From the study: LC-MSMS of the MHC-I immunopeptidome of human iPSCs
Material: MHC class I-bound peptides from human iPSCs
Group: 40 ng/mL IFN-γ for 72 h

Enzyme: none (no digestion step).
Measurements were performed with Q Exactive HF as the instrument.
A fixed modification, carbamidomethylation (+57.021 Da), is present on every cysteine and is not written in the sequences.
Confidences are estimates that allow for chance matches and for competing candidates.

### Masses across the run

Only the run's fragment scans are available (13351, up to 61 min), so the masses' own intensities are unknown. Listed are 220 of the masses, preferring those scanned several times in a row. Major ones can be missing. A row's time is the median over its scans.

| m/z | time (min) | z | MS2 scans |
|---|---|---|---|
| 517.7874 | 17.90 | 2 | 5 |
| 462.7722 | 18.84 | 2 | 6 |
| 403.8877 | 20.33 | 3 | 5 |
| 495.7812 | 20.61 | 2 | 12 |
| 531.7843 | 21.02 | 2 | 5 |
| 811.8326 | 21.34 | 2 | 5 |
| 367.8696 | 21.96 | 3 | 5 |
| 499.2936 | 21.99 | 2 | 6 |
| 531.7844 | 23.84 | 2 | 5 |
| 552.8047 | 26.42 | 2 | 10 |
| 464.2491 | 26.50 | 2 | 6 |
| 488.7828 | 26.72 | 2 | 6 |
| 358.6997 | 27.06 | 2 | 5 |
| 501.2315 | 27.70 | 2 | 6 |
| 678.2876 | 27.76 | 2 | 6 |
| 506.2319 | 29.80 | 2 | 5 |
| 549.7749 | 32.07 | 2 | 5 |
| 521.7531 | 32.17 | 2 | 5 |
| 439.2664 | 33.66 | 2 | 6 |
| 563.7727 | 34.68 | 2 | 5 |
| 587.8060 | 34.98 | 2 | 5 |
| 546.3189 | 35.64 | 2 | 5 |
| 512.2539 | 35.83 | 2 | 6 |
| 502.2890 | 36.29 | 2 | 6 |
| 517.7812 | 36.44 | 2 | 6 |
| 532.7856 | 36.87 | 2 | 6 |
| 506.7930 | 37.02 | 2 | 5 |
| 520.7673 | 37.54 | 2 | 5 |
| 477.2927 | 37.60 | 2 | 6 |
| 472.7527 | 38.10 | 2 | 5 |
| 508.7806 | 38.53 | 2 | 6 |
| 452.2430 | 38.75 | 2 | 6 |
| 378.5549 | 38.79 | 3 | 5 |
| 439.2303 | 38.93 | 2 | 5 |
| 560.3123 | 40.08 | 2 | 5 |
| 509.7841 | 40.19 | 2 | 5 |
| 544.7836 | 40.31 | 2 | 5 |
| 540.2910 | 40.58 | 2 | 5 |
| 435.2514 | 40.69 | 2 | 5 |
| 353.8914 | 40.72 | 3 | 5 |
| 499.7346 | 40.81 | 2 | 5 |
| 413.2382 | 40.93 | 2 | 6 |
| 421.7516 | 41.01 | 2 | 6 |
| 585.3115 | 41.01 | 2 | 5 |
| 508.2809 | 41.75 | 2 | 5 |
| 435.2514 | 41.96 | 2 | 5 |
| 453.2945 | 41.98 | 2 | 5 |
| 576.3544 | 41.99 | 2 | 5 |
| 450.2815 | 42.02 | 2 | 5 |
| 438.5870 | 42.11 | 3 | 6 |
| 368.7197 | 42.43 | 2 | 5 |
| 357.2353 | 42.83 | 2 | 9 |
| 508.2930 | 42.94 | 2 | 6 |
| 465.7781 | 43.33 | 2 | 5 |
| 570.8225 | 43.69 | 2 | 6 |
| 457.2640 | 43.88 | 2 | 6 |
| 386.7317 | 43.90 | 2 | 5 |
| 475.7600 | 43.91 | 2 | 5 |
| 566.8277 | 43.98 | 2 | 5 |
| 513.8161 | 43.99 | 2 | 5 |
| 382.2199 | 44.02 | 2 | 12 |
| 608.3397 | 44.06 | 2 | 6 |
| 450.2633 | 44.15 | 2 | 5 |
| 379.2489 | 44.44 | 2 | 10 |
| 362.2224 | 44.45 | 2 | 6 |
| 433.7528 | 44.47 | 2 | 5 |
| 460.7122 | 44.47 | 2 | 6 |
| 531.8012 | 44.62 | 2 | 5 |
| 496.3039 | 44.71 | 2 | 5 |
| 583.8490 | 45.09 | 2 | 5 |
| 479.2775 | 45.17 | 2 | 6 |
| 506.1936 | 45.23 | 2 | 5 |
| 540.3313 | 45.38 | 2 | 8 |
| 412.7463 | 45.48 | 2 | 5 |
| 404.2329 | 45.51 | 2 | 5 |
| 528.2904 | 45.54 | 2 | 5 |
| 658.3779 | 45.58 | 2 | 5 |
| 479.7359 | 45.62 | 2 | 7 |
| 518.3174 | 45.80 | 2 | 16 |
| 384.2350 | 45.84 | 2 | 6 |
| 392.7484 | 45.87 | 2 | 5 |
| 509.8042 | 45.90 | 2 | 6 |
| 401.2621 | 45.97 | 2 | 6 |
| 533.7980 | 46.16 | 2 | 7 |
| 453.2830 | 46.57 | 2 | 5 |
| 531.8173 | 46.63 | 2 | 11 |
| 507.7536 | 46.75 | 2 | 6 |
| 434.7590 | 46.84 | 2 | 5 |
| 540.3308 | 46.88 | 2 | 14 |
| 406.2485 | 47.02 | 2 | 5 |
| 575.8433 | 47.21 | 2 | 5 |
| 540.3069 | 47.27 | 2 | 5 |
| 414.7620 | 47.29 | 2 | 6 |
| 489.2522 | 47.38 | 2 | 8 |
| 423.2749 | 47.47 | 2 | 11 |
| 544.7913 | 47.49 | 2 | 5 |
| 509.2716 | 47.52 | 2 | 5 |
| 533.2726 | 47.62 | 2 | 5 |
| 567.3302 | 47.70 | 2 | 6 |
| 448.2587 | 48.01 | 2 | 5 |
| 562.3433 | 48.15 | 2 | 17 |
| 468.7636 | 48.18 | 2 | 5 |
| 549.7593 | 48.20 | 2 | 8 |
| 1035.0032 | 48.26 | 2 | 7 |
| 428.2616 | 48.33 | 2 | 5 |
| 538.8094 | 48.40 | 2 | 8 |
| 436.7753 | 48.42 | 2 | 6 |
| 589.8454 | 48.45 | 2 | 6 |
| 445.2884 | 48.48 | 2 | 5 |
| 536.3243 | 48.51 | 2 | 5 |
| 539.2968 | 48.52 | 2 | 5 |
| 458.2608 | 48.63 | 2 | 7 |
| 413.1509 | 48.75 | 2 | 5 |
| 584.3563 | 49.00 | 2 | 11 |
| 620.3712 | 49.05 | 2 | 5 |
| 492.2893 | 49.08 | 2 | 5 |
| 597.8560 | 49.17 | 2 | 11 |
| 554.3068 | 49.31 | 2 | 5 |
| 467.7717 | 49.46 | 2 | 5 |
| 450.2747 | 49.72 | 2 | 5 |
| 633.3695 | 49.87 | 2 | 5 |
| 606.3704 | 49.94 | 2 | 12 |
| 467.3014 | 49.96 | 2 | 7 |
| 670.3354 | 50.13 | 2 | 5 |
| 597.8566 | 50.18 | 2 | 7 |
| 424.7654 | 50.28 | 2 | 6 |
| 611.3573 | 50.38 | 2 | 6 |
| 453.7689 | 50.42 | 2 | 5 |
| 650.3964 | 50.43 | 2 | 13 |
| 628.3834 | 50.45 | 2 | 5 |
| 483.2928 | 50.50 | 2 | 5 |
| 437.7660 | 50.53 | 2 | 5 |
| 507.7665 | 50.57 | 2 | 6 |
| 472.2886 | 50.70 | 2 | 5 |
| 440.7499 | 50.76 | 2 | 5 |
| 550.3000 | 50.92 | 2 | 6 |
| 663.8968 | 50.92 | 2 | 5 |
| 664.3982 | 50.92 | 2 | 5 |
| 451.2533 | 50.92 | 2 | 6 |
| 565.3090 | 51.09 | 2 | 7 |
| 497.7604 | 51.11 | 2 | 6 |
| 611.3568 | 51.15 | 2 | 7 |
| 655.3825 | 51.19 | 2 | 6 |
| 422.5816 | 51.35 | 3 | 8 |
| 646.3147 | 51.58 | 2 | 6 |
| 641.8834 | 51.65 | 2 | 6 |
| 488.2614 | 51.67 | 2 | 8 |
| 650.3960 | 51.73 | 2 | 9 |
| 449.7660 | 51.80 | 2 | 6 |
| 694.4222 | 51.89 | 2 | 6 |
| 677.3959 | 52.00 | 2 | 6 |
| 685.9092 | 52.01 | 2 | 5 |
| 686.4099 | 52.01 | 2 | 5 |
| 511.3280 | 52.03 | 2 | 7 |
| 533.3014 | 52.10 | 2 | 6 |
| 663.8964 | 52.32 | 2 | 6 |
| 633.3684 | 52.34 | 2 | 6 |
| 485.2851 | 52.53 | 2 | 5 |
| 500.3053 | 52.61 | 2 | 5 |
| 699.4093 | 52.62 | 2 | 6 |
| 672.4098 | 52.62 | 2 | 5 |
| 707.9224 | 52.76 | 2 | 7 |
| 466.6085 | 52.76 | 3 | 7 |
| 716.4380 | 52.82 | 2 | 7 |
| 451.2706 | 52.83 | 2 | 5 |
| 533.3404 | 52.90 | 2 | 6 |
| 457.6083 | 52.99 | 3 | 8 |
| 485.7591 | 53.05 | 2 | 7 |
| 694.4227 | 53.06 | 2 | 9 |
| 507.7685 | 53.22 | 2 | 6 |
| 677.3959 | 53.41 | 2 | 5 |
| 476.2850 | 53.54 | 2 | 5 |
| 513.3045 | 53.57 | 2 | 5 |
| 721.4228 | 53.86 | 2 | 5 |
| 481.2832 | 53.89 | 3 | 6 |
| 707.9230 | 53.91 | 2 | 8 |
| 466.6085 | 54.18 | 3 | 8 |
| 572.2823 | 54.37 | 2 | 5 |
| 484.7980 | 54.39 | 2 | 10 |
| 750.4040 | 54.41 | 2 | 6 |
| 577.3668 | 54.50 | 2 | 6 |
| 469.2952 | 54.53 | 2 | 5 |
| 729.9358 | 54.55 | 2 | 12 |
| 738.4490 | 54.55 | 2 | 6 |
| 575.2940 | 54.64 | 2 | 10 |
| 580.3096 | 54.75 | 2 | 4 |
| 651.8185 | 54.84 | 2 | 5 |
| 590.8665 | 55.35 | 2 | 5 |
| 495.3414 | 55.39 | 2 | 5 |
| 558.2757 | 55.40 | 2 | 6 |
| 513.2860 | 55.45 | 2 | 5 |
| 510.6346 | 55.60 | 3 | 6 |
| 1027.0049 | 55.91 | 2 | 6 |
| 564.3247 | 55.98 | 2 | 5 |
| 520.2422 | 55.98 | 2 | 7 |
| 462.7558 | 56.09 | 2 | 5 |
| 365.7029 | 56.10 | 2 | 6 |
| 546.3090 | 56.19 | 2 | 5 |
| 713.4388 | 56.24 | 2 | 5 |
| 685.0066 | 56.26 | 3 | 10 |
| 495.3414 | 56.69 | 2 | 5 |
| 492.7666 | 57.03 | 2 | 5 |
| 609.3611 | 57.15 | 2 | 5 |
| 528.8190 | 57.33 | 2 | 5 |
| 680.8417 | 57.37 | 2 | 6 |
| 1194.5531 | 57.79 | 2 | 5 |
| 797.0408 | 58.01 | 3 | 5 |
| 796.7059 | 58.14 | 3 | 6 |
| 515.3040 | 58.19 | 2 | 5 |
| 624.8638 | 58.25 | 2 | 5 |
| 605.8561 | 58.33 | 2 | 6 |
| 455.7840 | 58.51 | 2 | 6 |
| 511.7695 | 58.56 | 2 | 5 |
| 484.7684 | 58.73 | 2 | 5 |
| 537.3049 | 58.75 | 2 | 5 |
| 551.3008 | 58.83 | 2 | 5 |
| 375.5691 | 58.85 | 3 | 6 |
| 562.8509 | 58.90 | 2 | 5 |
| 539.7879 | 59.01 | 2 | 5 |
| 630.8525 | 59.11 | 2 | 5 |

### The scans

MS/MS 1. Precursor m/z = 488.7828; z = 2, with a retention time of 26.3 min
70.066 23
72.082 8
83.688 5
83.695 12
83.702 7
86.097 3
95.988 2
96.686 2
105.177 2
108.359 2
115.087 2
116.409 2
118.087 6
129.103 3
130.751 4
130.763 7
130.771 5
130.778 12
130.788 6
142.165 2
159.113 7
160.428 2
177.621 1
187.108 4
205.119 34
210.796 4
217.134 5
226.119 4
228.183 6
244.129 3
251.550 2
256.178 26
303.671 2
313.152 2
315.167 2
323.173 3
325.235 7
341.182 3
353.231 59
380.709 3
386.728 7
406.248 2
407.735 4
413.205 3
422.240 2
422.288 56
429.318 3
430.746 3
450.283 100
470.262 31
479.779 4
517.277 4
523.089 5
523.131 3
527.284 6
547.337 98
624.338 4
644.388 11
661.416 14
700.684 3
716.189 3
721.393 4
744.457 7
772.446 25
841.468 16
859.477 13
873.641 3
Best candidate: RVPPPPQSV
Estimated confidence: confident, 99%
Next best: none in contention
Protein: SHC-transforming protein 1 (SHC1, P29353)
Peaks accounted for:
mz,ion
70.066,immonium P
72.082,immonium V
118.087,y1
187.108,y2-H2O
205.119,y2
217.134,b4-NH3++
226.119,internal-PQ
228.183,a2
256.178,b2
313.152,internal-PQS
315.167,y3-H2O
323.173,internal-PPQ
325.235,a3
353.231,b3
386.728,b7++
413.205,y4-NH3
422.288,a4
450.283,b4
479.779,parent-H2O++
517.277,internal-PPPPQ
527.284,y5
547.337,b5
624.338,y6
644.388,b6
721.393,y7
744.457,a7
772.446,b7
841.468,b8-H2O
859.477,b8

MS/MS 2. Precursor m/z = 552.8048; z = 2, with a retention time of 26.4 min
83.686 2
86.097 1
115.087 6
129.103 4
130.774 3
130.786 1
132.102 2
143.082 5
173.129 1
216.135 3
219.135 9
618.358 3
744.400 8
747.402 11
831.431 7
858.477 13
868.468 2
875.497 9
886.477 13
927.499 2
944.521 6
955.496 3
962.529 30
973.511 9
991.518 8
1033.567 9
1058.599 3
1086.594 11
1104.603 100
Best candidate: AASKERSGVSL
Estimated confidence: confident, 99%
Next best: none in contention
Protein: Histone H1.4 (H1-4, P10412) (or a close relative)
Peaks accounted for:
mz,ion
86.097,immonium L/I
115.087,a2
132.102,y1
143.082,b2
216.135,internal-SK
219.135,y2
618.358,y6
747.402,y7
858.477,y8-NH3
868.468,b9-H2O
875.497,y8
886.477,b9
944.521,y9-H2O
955.496,b10-H2O
962.529,y9
973.511,b10
1033.567,y10
1104.603,parent

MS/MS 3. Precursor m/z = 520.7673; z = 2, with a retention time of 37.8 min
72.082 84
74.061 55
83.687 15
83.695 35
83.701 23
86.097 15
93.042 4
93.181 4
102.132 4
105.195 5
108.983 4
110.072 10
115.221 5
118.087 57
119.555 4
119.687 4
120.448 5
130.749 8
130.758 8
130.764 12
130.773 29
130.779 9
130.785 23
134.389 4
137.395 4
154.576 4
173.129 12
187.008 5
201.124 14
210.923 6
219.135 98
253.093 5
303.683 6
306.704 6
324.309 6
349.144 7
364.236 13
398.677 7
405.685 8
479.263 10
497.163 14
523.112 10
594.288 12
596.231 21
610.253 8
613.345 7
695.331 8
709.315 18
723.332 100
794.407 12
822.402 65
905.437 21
Best candidate: ILHDDEVTV
Estimated confidence: confident, 99%
Next best: none in contention
Protein: Large ribosomal subunit protein P1 (RPLP1, P05386)
Peaks accounted for:
mz,ion
72.082,immonium V
74.061,immonium T
86.097,immonium L/I
110.072,immonium H
118.087,y1
201.124,y2-H2O
219.135,y2
253.093,internal-HD
364.236,b3
398.677,y7-H2O++
479.263,b4
497.163,internal-HDDE
594.288,b5
723.332,b6
794.407,a7
822.402,b7
905.437,b8-H2O

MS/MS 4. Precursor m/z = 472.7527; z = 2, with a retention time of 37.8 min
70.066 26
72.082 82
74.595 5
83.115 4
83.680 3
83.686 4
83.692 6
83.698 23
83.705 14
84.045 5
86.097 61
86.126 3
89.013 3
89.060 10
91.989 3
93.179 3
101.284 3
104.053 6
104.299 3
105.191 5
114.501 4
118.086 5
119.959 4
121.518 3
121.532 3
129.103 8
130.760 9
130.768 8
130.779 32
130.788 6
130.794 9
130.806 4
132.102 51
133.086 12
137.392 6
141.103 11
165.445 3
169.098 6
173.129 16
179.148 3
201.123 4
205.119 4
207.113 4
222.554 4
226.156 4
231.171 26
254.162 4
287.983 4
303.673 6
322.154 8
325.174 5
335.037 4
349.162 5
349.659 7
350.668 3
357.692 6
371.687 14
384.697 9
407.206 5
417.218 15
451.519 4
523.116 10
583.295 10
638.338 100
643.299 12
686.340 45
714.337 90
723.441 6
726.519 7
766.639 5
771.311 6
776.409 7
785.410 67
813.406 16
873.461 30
Best candidate: APSRNGMVL
Estimated confidence: confident, 98%
Next best: none in contention
Protein: Large ribosomal subunit protein eL13 (RPL13, P26373)
Peaks accounted for:
mz,ion
70.066,immonium P
72.082,immonium V
86.097,immonium L/I
104.053,immonium M
132.102,y1
141.103,a2
169.098,b2
231.171,y2
349.162,b7-NH3++
407.206,b8++
583.295,b6
643.299,internal-PSRNGM
686.340,a7
714.337,b7
776.409,y7
785.410,a8
813.406,b8
873.461,y8

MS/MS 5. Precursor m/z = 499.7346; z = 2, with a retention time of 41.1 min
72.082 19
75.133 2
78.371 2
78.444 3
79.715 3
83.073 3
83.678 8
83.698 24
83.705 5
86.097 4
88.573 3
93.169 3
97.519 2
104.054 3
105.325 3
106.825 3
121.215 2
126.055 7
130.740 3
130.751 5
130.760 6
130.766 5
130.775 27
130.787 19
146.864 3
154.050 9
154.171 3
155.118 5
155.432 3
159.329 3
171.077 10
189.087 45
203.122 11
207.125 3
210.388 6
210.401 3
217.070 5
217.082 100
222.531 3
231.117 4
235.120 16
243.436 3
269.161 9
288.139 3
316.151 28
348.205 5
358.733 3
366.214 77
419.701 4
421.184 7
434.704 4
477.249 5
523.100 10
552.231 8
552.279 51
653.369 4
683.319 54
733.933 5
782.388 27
Best candidate: SEVMGEPHL
Estimated confidence: confident, 99%
Next best: none in contention
Protein: Proteasome maturation protein (POMP, Q9Y244)
Peaks accounted for:
mz,ion
72.082,immonium V
86.097,immonium L/I
104.054,immonium M
189.087,a2
203.122,internal-VM-CO
207.125,internal-PH-CO
217.082,b2
231.117,internal-VM
235.120,internal-PH
269.161,y2
288.139,internal-VMG
316.151,b3
348.205,y3-H2O
366.214,y3
421.184,internal-GEPH
477.249,y4-H2O
552.279,y5
683.319,y6
782.388,y7

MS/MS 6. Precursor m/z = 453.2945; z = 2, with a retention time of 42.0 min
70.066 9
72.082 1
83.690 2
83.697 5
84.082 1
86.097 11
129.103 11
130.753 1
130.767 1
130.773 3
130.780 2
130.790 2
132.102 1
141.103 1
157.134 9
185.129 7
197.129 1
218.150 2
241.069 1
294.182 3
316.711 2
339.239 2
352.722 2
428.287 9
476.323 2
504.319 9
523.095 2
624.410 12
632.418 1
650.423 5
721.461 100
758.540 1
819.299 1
Best candidate: IAPPVPLKA
Estimated confidence: confident, 98%
Next best: none in contention
Protein: Mitotic checkpoint serine/threonine-protein kinase BUB1 (BUB1, O43683)
Peaks accounted for:
mz,ion
70.066,immonium P
72.082,immonium V
84.082,immonium K-NH3
86.097,immonium L/I
157.134,a2
185.129,b2
197.129,internal-PV
218.150,y2
294.182,internal-PPV
339.239,internal-PLK
352.722,y7-NH3++
428.287,y4
504.319,internal-PPVPL
624.410,y6
632.418,internal-PPVPLK
721.461,y7

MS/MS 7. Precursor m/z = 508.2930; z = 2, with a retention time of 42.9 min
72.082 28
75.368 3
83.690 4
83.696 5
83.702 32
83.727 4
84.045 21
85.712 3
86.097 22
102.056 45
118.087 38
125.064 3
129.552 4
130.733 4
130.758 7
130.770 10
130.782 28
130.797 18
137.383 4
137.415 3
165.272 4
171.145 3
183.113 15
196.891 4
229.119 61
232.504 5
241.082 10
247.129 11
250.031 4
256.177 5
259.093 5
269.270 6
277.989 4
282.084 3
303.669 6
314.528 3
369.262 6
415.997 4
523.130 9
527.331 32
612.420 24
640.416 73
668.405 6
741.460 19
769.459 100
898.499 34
Best candidate: RVIGTLEEV
Estimated confidence: confident, 99%
Next best: none in contention
Protein: Ran GTPase-activating protein 1 (RANGAP1, P46060)
Peaks accounted for:
mz,ion
72.082,immonium V
84.045,immonium E-H2O
86.097,immonium L/I
102.056,immonium E
118.087,y1
229.119,y2-H2O
241.082,internal-EE-H2O
247.129,y2
256.177,b2
259.093,internal-EE
369.262,b3
527.331,b5
612.420,a6
640.416,b6
741.460,a7
769.459,b7
898.499,b8

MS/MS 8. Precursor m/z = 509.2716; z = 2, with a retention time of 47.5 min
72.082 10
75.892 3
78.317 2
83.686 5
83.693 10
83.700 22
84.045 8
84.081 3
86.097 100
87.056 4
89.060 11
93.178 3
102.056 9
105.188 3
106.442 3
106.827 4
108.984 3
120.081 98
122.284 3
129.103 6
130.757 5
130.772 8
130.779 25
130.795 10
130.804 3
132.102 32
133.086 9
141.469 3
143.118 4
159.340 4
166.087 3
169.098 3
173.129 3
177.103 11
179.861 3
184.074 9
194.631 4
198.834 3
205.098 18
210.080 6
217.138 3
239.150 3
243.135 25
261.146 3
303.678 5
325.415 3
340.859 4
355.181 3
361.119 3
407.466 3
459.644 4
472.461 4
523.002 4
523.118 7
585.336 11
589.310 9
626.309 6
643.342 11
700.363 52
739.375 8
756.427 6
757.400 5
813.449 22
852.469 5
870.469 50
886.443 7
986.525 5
Best candidate: FGIDRPAEL
Estimated confidence: confident, 99%
Next best: none in contention
Protein: SURP and G-patch domain-containing protein 1 (SUGP1, Q8IWZ8)
Peaks accounted for:
mz,ion
84.045,immonium E-H2O
86.097,immonium L/I
102.056,immonium E
120.081,immonium F
132.102,y1
169.098,internal-PA
177.103,a2
205.098,b2
243.135,y2-H2O
261.146,y2
585.336,y5
589.310,b5
700.363,y6
757.400,b7
813.449,y7
870.469,y8
886.443,b8

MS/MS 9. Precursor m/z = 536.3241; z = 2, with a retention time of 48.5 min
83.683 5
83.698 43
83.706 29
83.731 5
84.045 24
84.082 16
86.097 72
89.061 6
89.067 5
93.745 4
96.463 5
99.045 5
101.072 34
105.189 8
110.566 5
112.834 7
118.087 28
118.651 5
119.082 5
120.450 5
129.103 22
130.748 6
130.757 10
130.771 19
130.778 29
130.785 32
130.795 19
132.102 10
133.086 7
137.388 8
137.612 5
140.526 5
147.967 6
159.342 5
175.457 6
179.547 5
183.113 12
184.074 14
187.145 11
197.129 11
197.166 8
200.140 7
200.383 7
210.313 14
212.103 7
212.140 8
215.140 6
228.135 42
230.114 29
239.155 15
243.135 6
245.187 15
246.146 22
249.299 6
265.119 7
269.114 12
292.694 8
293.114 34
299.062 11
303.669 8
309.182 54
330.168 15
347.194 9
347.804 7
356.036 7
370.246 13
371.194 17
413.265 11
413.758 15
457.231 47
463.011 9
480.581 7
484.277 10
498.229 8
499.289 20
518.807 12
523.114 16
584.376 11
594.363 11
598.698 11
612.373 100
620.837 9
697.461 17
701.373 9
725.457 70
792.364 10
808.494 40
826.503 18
Best candidate: KIQEILTQV
Estimated confidence: confident, 99%
Next best: none in contention
Protein: Insulin-like growth factor 2 mRNA-binding protein 3 (IGF2BP3, O00425)
Peaks accounted for:
mz,ion
84.045,immonium E-H2O
84.082,immonium K-NH3
86.097,immonium L/I
101.072,immonium Q
118.087,y1
228.135,y2-H2O
246.146,y2
330.168,y3-NH3
347.194,y3
370.246,b3
371.194,internal-IQE
413.758,b7++
484.277,internal-IQEI
499.289,b4
584.376,a5
594.363,b5-H2O
612.373,b5
697.461,a6
725.457,b6
808.494,b7-H2O
826.503,b7

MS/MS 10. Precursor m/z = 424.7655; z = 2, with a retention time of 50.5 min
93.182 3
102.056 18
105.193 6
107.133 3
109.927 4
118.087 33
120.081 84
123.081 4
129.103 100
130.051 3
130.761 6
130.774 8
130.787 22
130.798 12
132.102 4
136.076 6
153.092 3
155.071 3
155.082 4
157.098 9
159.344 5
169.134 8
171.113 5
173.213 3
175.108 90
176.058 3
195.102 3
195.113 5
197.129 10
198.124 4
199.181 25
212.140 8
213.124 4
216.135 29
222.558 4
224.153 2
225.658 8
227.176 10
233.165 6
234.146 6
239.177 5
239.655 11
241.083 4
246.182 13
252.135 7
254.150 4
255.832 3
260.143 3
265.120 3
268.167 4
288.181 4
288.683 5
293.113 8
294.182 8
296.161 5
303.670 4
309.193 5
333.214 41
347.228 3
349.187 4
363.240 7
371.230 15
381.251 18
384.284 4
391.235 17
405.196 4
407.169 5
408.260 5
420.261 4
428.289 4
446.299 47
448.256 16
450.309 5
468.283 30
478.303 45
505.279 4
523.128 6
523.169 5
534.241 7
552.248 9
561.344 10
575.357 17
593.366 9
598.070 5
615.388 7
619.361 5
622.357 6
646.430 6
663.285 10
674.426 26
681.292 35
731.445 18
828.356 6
Best candidate: LLGPPPVGV
Estimated confidence: confident, 99%
Next best: none in contention
Protein: Cip1-interacting zinc finger protein (CIZ1, Q9ULV3)
Peaks accounted for:
mz,ion
118.087,y1
157.098,y2-H2O
175.108,y2
199.181,a2
227.176,b2
252.135,internal-GPP
254.150,internal-PVG
268.167,internal-LGP
294.182,internal-PPV
349.187,internal-GPPP
363.240,b4-H2O
371.230,y4
381.251,b4
391.235,internal-PPPV
448.256,internal-PPPVG
450.309,a5
468.283,y5
478.303,b5
575.357,b6
622.357,y7
646.430,a7
674.426,b7
731.445,b8
Probable second peptide in the scan: KMYEEFLSKV (3+, m/z 425.22): y2 246.182, b2 260.143, y3 333.214, y4 446.299, b4 552.248, y5 593.366, b5 681.292, b6 828.356

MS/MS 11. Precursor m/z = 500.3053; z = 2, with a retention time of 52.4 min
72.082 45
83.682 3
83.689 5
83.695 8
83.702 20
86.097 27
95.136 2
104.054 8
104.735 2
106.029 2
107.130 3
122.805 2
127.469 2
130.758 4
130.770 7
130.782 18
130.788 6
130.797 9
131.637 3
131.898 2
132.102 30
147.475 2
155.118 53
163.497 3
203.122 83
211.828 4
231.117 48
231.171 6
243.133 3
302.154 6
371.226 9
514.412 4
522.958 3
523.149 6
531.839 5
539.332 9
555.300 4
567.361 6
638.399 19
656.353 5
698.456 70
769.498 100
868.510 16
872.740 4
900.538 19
Best candidate: VMAPRTVLL
Estimated confidence: confident, 98%
Next best: none in contention
Protein: HLA class I histocompatibility antigen, B alpha chain (HLA-B, P01889)
Peaks accounted for:
mz,ion
72.082,immonium V
86.097,immonium L/I
104.054,immonium M
132.102,y1
203.122,a2
231.117,b2
302.154,b3
555.300,b5
567.361,internal-PRTVL
656.353,b6
698.456,y6
769.498,y7
868.510,b8
900.538,y8

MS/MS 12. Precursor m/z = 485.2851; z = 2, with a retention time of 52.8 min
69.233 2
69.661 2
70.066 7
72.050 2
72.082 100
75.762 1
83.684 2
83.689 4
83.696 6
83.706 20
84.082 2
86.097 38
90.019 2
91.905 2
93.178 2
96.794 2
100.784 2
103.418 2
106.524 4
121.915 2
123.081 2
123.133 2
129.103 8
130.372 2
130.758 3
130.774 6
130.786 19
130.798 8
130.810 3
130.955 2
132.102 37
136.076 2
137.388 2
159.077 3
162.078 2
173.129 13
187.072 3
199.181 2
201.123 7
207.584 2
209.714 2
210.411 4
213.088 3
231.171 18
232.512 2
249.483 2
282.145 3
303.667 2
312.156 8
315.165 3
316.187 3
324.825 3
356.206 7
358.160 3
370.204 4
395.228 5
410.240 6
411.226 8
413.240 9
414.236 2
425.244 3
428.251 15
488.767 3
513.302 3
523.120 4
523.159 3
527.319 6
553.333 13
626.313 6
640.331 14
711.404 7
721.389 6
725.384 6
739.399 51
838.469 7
Best candidate: GEKLPDVVL
Estimated confidence: confident, 99%
Next best: none in contention
Protein: DNA-directed RNA polymerase III subunit RPC7 (POLR3G, O15318)
Peaks accounted for:
mz,ion
70.066,immonium P
72.082,immonium V
84.082,immonium K-NH3
86.097,immonium L/I
132.102,y1
159.077,a2
187.072,b2
213.088,internal-PD
231.171,y2
312.156,b6-NH3++
315.165,b3
370.204,b7++
410.240,b4-H2O
411.226,b4-NH3
425.244,internal-LPDV
428.251,b4
640.331,b6
711.404,a7
721.389,b7-H2O
739.399,b7
838.469,b8

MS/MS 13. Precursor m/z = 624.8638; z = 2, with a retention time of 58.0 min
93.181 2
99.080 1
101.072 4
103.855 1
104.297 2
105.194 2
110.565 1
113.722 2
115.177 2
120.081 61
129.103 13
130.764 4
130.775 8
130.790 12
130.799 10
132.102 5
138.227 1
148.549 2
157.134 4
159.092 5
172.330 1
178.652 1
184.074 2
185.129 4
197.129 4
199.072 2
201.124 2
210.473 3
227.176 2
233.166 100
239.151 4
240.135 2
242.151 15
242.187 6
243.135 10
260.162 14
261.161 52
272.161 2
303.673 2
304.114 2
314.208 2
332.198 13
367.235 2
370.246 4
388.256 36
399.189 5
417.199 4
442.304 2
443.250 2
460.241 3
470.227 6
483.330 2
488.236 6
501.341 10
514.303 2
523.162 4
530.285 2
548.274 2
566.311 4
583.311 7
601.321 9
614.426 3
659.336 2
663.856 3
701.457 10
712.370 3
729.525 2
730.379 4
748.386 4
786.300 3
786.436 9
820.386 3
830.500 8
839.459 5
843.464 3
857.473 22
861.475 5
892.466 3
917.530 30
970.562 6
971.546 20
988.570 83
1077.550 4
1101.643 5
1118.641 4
Best candidate: FLASESLIKQI
Estimated confidence: confident, 99%
Next best: none in contention
Protein: Large ribosomal subunit protein uL1 (RPL10A, P62906)
Peaks accounted for:
mz,ion
101.072,immonium Q
120.081,immonium F
132.102,y1
157.134,internal-LA-CO
185.129,internal-LA
201.124,internal-SL
227.176,internal-LI
233.166,a2
242.151,y2-H2O
242.187,internal-IK
243.135,y2-NH3
260.162,y2
261.161,b2
272.161,internal-LAS
304.114,internal-SES
314.208,internal-SLI
332.198,b3
370.246,y3-H2O
388.256,y3
417.199,internal-SESL
442.304,internal-SLIK
443.250,internal-ESLI
483.330,y4-H2O
501.341,y4
548.274,b5
614.426,y5
701.457,y6
730.379,b7-H2O
748.386,b7
830.500,y7
843.464,b8-H2O
861.475,b8
917.530,y8
970.562,y9-H2O
988.570,y9

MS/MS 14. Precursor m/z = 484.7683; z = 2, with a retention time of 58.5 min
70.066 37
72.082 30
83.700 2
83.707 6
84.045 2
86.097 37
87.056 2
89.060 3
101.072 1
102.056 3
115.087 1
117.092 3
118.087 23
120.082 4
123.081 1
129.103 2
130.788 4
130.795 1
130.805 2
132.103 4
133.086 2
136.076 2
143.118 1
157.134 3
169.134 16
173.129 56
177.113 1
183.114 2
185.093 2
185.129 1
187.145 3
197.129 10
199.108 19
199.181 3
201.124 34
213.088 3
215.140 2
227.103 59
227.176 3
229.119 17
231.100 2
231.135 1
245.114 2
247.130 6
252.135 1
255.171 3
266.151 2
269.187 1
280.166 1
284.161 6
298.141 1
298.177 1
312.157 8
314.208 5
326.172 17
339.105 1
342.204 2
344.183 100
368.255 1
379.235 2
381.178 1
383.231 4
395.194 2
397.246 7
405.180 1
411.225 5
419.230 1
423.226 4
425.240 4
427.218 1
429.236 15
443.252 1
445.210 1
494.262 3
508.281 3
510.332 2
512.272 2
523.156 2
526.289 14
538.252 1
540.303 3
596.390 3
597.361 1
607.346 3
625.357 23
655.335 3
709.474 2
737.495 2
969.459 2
Best candidate: SLLDPVPEV
Estimated confidence: confident, 99%
Next best: none in contention
Protein: Stalled ribosome sensor GCN1 (GCN1, Q92616)
Peaks accounted for:
mz,ion
70.066,immonium P
72.082,immonium V
84.045,immonium E-H2O
86.097,immonium L/I
102.056,immonium E
118.087,y1
169.134,internal-PV-CO
173.129,a2
183.114,b2-H2O
185.093,internal-DP-CO
197.129,internal-PV
199.108,internal-PE-CO
199.181,internal-LL-CO
201.124,b2
213.088,internal-DP
227.103,internal-PE
227.176,internal-LL
229.119,y2-H2O
247.130,y2
312.157,internal-DPV
314.208,b3
326.172,y3-H2O
342.204,internal-LLD
344.183,y3
411.225,b4-H2O
423.226,internal-PVPE
425.240,y4-H2O
429.236,b4
443.252,y4
508.281,b5-H2O
526.289,b5
540.303,y5
597.361,a6
607.346,b6-H2O
625.357,b6
655.335,y6

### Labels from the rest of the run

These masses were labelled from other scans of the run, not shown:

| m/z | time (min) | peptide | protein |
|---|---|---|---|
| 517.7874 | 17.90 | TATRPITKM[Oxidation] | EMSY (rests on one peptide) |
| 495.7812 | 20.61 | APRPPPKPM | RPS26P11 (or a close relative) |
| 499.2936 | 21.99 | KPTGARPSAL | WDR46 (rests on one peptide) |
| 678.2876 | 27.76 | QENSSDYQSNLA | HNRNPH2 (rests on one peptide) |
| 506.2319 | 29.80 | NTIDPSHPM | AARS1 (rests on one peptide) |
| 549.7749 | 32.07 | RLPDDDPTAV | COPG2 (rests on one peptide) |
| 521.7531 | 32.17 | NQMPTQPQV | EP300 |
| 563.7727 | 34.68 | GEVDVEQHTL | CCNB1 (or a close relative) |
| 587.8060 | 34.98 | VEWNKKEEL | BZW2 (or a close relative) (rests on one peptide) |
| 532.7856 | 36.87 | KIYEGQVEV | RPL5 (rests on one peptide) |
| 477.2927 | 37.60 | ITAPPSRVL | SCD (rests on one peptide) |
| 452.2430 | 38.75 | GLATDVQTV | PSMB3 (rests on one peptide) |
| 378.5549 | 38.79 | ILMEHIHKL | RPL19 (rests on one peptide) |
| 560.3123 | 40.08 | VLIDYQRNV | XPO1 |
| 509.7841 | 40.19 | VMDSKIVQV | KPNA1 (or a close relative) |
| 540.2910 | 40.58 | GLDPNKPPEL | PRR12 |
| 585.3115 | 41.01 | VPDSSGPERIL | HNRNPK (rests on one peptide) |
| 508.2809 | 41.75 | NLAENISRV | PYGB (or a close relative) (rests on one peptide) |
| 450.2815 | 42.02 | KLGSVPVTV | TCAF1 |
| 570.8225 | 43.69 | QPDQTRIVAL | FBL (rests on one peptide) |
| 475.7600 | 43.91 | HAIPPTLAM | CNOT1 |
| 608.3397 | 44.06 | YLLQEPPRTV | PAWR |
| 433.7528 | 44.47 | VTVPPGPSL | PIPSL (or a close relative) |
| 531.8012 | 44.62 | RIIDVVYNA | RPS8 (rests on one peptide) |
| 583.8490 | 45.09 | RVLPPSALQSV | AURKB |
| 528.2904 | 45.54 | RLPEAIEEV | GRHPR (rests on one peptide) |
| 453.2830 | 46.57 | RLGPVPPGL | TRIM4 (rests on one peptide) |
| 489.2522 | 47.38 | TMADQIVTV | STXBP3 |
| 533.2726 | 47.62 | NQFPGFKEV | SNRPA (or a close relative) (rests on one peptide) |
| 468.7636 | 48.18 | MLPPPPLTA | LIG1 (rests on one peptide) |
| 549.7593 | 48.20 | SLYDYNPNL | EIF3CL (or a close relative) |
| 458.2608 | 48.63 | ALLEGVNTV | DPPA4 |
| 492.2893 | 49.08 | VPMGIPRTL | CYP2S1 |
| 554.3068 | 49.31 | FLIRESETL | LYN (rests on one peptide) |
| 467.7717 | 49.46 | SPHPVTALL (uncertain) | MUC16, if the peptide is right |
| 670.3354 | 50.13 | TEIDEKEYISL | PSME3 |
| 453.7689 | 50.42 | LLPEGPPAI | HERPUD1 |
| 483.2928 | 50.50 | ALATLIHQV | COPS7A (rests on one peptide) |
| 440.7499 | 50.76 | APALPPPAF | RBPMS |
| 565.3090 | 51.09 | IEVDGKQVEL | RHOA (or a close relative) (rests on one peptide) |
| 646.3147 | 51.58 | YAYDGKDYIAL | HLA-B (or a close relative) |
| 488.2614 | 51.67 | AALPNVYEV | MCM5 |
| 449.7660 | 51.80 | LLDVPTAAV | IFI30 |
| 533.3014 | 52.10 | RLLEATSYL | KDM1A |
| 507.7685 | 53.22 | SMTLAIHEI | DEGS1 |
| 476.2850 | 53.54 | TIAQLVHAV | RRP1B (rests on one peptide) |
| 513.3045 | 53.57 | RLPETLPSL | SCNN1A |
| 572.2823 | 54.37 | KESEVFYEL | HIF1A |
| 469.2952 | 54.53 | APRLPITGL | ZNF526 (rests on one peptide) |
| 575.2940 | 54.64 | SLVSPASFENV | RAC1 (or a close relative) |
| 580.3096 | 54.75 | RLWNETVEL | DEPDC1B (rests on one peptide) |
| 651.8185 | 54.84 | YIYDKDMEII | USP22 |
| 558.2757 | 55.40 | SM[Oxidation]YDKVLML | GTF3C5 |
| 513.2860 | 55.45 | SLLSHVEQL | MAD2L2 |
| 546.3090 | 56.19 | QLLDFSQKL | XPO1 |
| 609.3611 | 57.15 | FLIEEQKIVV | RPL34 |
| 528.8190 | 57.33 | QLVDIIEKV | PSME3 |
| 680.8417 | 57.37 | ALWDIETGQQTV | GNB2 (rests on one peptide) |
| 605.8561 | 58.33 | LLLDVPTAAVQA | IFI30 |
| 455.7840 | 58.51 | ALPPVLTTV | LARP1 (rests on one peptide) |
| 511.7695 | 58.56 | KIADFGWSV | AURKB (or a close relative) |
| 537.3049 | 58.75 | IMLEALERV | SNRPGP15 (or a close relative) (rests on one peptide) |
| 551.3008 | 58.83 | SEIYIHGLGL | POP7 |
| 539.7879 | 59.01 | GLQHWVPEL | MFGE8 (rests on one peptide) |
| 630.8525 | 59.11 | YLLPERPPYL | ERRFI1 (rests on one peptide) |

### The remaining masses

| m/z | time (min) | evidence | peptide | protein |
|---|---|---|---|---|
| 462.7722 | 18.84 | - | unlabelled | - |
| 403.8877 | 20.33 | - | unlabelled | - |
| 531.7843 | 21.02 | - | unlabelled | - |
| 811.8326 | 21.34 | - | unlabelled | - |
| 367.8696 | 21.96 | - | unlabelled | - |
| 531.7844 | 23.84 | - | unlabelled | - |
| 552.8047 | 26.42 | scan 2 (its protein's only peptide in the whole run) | AASKERSGVSL | H1-4 (or a close relative) (rests on one peptide) |
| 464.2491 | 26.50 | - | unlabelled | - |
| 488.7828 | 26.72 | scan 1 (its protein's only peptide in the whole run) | RVPPPPQSV | SHC1 (rests on one peptide) |
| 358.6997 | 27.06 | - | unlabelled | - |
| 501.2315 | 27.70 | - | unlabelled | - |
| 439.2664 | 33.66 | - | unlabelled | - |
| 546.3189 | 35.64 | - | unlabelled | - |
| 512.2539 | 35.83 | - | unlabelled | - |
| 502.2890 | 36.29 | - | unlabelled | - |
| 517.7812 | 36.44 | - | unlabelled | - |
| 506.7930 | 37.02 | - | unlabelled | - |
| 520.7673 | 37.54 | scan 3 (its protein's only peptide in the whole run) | ILHDDEVTV | RPLP1 (rests on one peptide) |
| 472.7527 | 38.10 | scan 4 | APSRNGMVL | RPL13 |
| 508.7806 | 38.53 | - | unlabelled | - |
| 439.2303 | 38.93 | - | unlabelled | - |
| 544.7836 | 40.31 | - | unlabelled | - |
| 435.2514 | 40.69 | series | likely an ethoxylated polymer, in a series with steps of C2H4O | - |
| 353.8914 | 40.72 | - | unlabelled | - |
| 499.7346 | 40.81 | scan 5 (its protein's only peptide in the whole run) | SEVMGEPHL | POMP (rests on one peptide) |
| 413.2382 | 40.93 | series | likely an ethoxylated polymer, in a series with steps of C2H4O | - |
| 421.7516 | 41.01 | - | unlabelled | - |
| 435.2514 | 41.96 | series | likely an ethoxylated polymer, in a series with steps of C2H4O | - |
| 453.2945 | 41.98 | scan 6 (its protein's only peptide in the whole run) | IAPPVPLKA | BUB1 (rests on one peptide) |
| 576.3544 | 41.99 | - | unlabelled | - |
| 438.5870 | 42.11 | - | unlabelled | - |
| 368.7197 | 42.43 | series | likely an ethoxylated polymer, in a series with steps of C2H4O | - |
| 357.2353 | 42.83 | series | likely an ethoxylated polymer, in a series with steps of C2H4O | - |
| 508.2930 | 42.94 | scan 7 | RVIGTLEEV | RANGAP1 |
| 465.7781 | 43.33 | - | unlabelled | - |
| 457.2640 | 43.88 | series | likely an ethoxylated polymer, in a series with steps of C2H4O | - |
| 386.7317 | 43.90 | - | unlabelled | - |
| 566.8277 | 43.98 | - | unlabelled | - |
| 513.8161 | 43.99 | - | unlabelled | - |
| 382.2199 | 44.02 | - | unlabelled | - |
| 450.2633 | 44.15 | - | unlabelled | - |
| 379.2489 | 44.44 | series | likely an ethoxylated polymer, in a series with steps of C2H4O | - |
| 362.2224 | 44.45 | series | likely an ethoxylated polymer, in a series with steps of C2H4O | - |
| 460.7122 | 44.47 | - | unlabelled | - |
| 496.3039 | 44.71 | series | likely an ethoxylated polymer, in a series with steps of C2H4O | - |
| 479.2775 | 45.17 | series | likely an ethoxylated polymer, in a series with steps of C2H4O | - |
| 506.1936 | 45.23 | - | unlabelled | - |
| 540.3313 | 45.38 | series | likely an ethoxylated polymer, in a series with steps of C2H4O | - |
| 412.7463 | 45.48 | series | likely an ethoxylated polymer, in a series with steps of C2H4O | - |
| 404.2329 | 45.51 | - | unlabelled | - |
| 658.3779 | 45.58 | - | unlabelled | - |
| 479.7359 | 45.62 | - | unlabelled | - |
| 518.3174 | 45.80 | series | likely an ethoxylated polymer, in a series with steps of C2H4O | - |
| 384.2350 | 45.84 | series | likely an ethoxylated polymer, in a series with steps of C2H4O | - |
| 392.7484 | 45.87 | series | likely an ethoxylated polymer, in a series with steps of C2H4O | - |
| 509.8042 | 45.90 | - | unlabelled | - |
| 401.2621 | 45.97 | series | likely an ethoxylated polymer, in a series with steps of C2H4O | - |
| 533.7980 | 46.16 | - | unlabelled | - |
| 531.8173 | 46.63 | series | likely an ethoxylated polymer, in a series with steps of C2H4O | - |
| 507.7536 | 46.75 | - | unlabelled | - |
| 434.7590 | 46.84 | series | likely an ethoxylated polymer, in a series with steps of C2H4O | - |
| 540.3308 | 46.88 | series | likely an ethoxylated polymer, in a series with steps of C2H4O | - |
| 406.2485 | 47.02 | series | likely an ethoxylated polymer, in a series with steps of C2H4O | - |
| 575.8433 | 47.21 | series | likely an ethoxylated polymer, in a series with steps of C2H4O | - |
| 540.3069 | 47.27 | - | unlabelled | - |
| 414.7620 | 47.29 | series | likely an ethoxylated polymer, in a series with steps of C2H4O | - |
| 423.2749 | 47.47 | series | likely an ethoxylated polymer, in a series with steps of C2H4O | - |
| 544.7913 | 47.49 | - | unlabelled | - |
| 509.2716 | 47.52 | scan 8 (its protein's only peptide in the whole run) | FGIDRPAEL | SUGP1 (rests on one peptide) |
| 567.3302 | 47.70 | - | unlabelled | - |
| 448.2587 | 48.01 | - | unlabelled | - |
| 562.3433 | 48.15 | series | likely an ethoxylated polymer, in a series with steps of C2H4O | - |
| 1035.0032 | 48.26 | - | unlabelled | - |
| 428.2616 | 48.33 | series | likely an ethoxylated polymer, in a series with steps of C2H4O | - |
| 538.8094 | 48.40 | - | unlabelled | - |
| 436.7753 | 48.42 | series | likely an ethoxylated polymer, in a series with steps of C2H4O | - |
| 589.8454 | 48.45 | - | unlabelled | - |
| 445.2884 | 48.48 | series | likely an ethoxylated polymer, in a series with steps of C2H4O | - |
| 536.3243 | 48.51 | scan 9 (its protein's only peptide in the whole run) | KIQEILTQV | IGF2BP3 (rests on one peptide) |
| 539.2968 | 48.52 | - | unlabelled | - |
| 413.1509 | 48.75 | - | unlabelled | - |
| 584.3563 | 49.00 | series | likely an ethoxylated polymer, in a series with steps of C2H4O | - |
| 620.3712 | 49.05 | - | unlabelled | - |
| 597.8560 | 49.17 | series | likely an ethoxylated polymer, in a series with steps of C2H4O | - |
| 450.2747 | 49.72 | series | likely an ethoxylated polymer, in a series with steps of C2H4O | - |
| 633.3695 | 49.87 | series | likely an ethoxylated polymer, in a series with steps of C2H4O | - |
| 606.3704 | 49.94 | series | likely an ethoxylated polymer, in a series with steps of C2H4O | - |
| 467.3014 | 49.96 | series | likely an ethoxylated polymer, in a series with steps of C2H4O | - |
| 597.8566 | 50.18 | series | likely an ethoxylated polymer, in a series with steps of C2H4O | - |
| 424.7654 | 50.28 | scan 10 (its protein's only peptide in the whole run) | LLGPPPVGV | CIZ1 (rests on one peptide) |
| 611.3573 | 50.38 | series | likely an ethoxylated polymer, in a series with steps of C2H4O | - |
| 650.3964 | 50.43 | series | likely an ethoxylated polymer, in a series with steps of C2H4O | - |
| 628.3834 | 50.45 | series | likely an ethoxylated polymer, in a series with steps of C2H4O | - |
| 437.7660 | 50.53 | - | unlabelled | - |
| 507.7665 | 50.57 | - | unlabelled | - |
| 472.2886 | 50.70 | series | likely an ethoxylated polymer, in a series with steps of C2H4O | - |
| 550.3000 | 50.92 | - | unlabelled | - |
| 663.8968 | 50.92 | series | likely an ethoxylated polymer, in a series with steps of C2H4O | - |
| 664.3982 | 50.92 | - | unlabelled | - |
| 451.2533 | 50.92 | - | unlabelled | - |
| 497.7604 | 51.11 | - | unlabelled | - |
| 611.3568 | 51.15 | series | likely an ethoxylated polymer, in a series with steps of C2H4O | - |
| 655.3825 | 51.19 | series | likely an ethoxylated polymer, in a series with steps of C2H4O | - |
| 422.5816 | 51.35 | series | likely an ethoxylated polymer, in a series with steps of C2H4O | - |
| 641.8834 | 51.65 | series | likely an ethoxylated polymer, in a series with steps of C2H4O | - |
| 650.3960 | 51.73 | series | likely an ethoxylated polymer, in a series with steps of C2H4O | - |
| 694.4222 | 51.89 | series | likely an ethoxylated polymer, in a series with steps of C2H4O | - |
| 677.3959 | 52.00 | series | likely an ethoxylated polymer, in a series with steps of C2H4O | - |
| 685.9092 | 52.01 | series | likely an ethoxylated polymer, in a series with steps of C2H4O | - |
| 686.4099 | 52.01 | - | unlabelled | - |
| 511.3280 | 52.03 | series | likely an ethoxylated polymer, in a series with steps of C2H4O | - |
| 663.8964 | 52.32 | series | likely an ethoxylated polymer, in a series with steps of C2H4O | - |
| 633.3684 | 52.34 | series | likely an ethoxylated polymer, in a series with steps of C2H4O | - |
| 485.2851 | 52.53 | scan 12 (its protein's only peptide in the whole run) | GEKLPDVVL | POLR3G (rests on one peptide) |
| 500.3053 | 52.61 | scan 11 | VMAPRTVLL | HLA-B |
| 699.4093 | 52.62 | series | likely an ethoxylated polymer, in a series with steps of C2H4O | - |
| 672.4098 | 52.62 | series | likely an ethoxylated polymer, in a series with steps of C2H4O | - |
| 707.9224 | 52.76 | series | likely an ethoxylated polymer, in a series with steps of C2H4O | - |
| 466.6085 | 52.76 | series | likely an ethoxylated polymer, in a series with steps of C2H4O | - |
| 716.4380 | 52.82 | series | likely an ethoxylated polymer, in a series with steps of C2H4O | - |
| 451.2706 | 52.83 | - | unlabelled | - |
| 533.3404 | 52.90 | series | likely an ethoxylated polymer, in a series with steps of C2H4O | - |
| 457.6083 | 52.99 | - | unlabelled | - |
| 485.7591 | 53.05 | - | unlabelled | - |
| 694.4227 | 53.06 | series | likely an ethoxylated polymer, in a series with steps of C2H4O | - |
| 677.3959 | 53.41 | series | likely an ethoxylated polymer, in a series with steps of C2H4O | - |
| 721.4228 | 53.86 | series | likely an ethoxylated polymer, in a series with steps of C2H4O | - |
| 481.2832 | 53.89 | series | likely an ethoxylated polymer, in a series with steps of C2H4O | - |
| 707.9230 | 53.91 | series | likely an ethoxylated polymer, in a series with steps of C2H4O | - |
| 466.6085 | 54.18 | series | likely an ethoxylated polymer, in a series with steps of C2H4O | - |
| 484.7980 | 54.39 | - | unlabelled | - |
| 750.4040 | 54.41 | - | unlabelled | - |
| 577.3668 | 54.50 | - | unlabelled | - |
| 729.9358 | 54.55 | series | likely an ethoxylated polymer, in a series with steps of C2H4O | - |
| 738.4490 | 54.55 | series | likely an ethoxylated polymer, in a series with steps of C2H4O | - |
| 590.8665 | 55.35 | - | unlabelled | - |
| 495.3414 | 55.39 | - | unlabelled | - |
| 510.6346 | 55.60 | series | likely an ethoxylated polymer, in a series with steps of C2H4O | - |
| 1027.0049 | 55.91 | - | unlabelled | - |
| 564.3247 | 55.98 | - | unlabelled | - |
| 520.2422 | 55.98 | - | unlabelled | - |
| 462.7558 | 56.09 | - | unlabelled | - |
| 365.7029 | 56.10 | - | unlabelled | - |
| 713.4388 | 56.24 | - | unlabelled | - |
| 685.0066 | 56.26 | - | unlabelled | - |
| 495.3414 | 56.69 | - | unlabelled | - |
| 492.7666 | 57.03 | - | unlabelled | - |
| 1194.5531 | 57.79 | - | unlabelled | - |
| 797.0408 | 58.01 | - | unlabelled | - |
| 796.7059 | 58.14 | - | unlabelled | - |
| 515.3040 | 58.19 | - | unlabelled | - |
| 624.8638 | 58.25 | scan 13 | FLASESLIKQI | RPL10A |
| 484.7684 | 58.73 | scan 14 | SLLDPVPEV | GCN1 |
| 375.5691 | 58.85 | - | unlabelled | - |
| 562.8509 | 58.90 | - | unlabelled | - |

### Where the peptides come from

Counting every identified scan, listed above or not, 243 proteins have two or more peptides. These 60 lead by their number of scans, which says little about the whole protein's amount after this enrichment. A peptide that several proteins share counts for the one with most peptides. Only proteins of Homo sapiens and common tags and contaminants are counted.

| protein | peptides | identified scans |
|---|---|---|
| Keratin, type I cytoskeletal 18 (KRT18, P05783) | 10 | 24 |
| Putative PIP5K1A and PSMD4-like protein (PIPSL, A2A3N6) (or a close relative) | 5 | 20 |
| Aurora kinase B (AURKB, Q96GD4) | 2 | 18 |
| DNA damage-binding protein 1 (DDB1, Q16531) | 8 | 17 |
| Nuclear pore complex protein Nup160 (NUP160, Q12769) | 6 | 17 |
| CCR4-NOT transcription complex subunit 1 (CNOT1, A5YKK6) | 5 | 17 |
| HLA class I histocompatibility antigen, B alpha chain (HLA-B, P01889) | 4 | 17 |
| Heat shock protein HSP 90-beta (HSP90AB1, P08238) | 6 | 16 |
| Eukaryotic translation initiation factor 3 subunit C-like protein (EIF3CL, B5ME19) (or a close relative) | 4 | 15 |
| DNA mismatch repair protein Msh2 (MSH2, P43246) | 5 | 14 |
| Double-strand-break repair protein rad21 homolog (RAD21, O60216) | 2 | 14 |
| Elongation factor 2 (EEF2, P13639) | 5 | 13 |
| Eukaryotic translation initiation factor 3 subunit E (EIF3E, P60228) | 4 | 13 |
| Putative ribosomal protein eS26-like (RPS26P11, Q5JNZ5) (or a close relative) | 2 | 13 |
| G2/mitotic-specific cyclin-B1 (CCNB1, P14635) | 5 | 12 |
| Ran GTPase-activating protein 1 (RANGAP1, P46060) | 4 | 11 |
| Large ribosomal subunit protein uL1 (RPL10A, P62906) | 4 | 11 |
| Developmental pluripotency-associated protein 4 (DPPA4, Q7L190) | 3 | 11 |
| RNA-binding protein with multiple splicing (RBPMS, Q93062) | 3 | 11 |
| Gamma-interferon-inducible lysosomal thiol reductase (IFI30, P13284) | 2 | 11 |
| Catenin beta-1 (CTNNB1, P35222) | 6 | 10 |
| Kinesin-like protein KIF1A (KIF1A, Q12756) | 5 | 10 |
| Cytochrome P450 2S1 (CYP2S1, Q96SQ9) | 4 | 10 |
| Exportin-1 (XPO1, O14980) | 4 | 10 |
| Eukaryotic translation initiation factor 3 subunit H (EIF3H, O15372) | 4 | 10 |
| DNA replication licensing factor MCM7 (MCM7, P33993) | 4 | 10 |
| Syntaxin-binding protein 3 (STXBP3, O00186) | 2 | 10 |
| Proteasome activator complex subunit 3 (PSME3, P61289) | 2 | 10 |
| Cyclin-dependent kinase 1 (CDK1, P06493) | 2 | 10 |
| Beta-casein (CSN2, P02666, Bos taurus), a common contaminant | 6 | 9 |
| Midasin (MDN1, Q9NU22) | 5 | 9 |
| Proliferating cell nuclear antigen (PCNA, P12004) | 5 | 9 |
| Protein SON (SON, P18583) | 3 | 9 |
| ETS translocation variant 4 (ETV4, P43268) | 2 | 9 |
| Protein flightless-1 homolog (FLII, Q13045) | 4 | 8 |
| LINE-1 type transposase domain-containing protein 1 (L1TD1, Q5T7N2) | 4 | 8 |
| Interferon-induced transmembrane protein 3 (IFITM3, Q01628) (or a close relative) | 3 | 8 |
| Transcription intermediary factor 1-alpha (TRIM24, O15164) | 3 | 8 |
| Filamin-A (FLNA, P21333) | 3 | 8 |
| Ubiquitin carboxyl-terminal hydrolase 22 (USP22, Q9UPT9) | 3 | 8 |
| Vimentin (VIM, P08670) | 3 | 8 |
| Histone deacetylase 1 (HDAC1, Q13547) (or a close relative) | 3 | 8 |
| Small ribosomal subunit protein eS17 (RPS17, P08708) | 2 | 8 |
| General transcription factor 3C polypeptide 5 (GTF3C5, Q9Y5Q8) | 2 | 8 |
| Plectin (PLEC, Q15149) | 5 | 7 |
| RNA-binding protein 4 (RBM4, Q9BWF3) | 4 | 7 |
| DNA (cytosine-5)-methyltransferase 3B (DNMT3B, Q9UBC3) | 4 | 7 |
| Microtubule-associated protein 4 (MAP4, P27816) | 4 | 7 |
| Catenin alpha-1 (CTNNA1, P35221) | 3 | 7 |
| Hypoxia-inducible factor 1-alpha (HIF1A, Q16665) | 3 | 7 |
| Dolichyl-diphosphooligosaccharide--protein glycosyltransferase subunit 2 (RPN2, P04844) | 3 | 7 |
| Histone H3.3 (H3-3A, P84243) (or a close relative) | 2 | 7 |
| Importin subunit alpha-5 (KPNA1, P52294) (or a close relative) | 2 | 7 |
| PRKC apoptosis WT1 regulator protein (PAWR, Q96IZ0) | 2 | 7 |
| T-complex protein 1 subunit beta (CCT2, P78371) | 2 | 7 |
| Chromodomain-helicase-DNA-binding protein 4 (CHD4, Q14839) | 2 | 7 |
| Sphingolipid delta(4)-desaturase DES1 (DEGS1, O15121) | 2 | 7 |
| Pre-mRNA-processing-splicing factor 8 (PRPF8, Q6P2Q9) | 5 | 6 |
| Lysine-specific demethylase 5B (KDM5B, Q9UGL1) | 4 | 6 |
| Histone H2B type 1-K (H2BC12, O60814) (or a close relative) | 3 | 6 |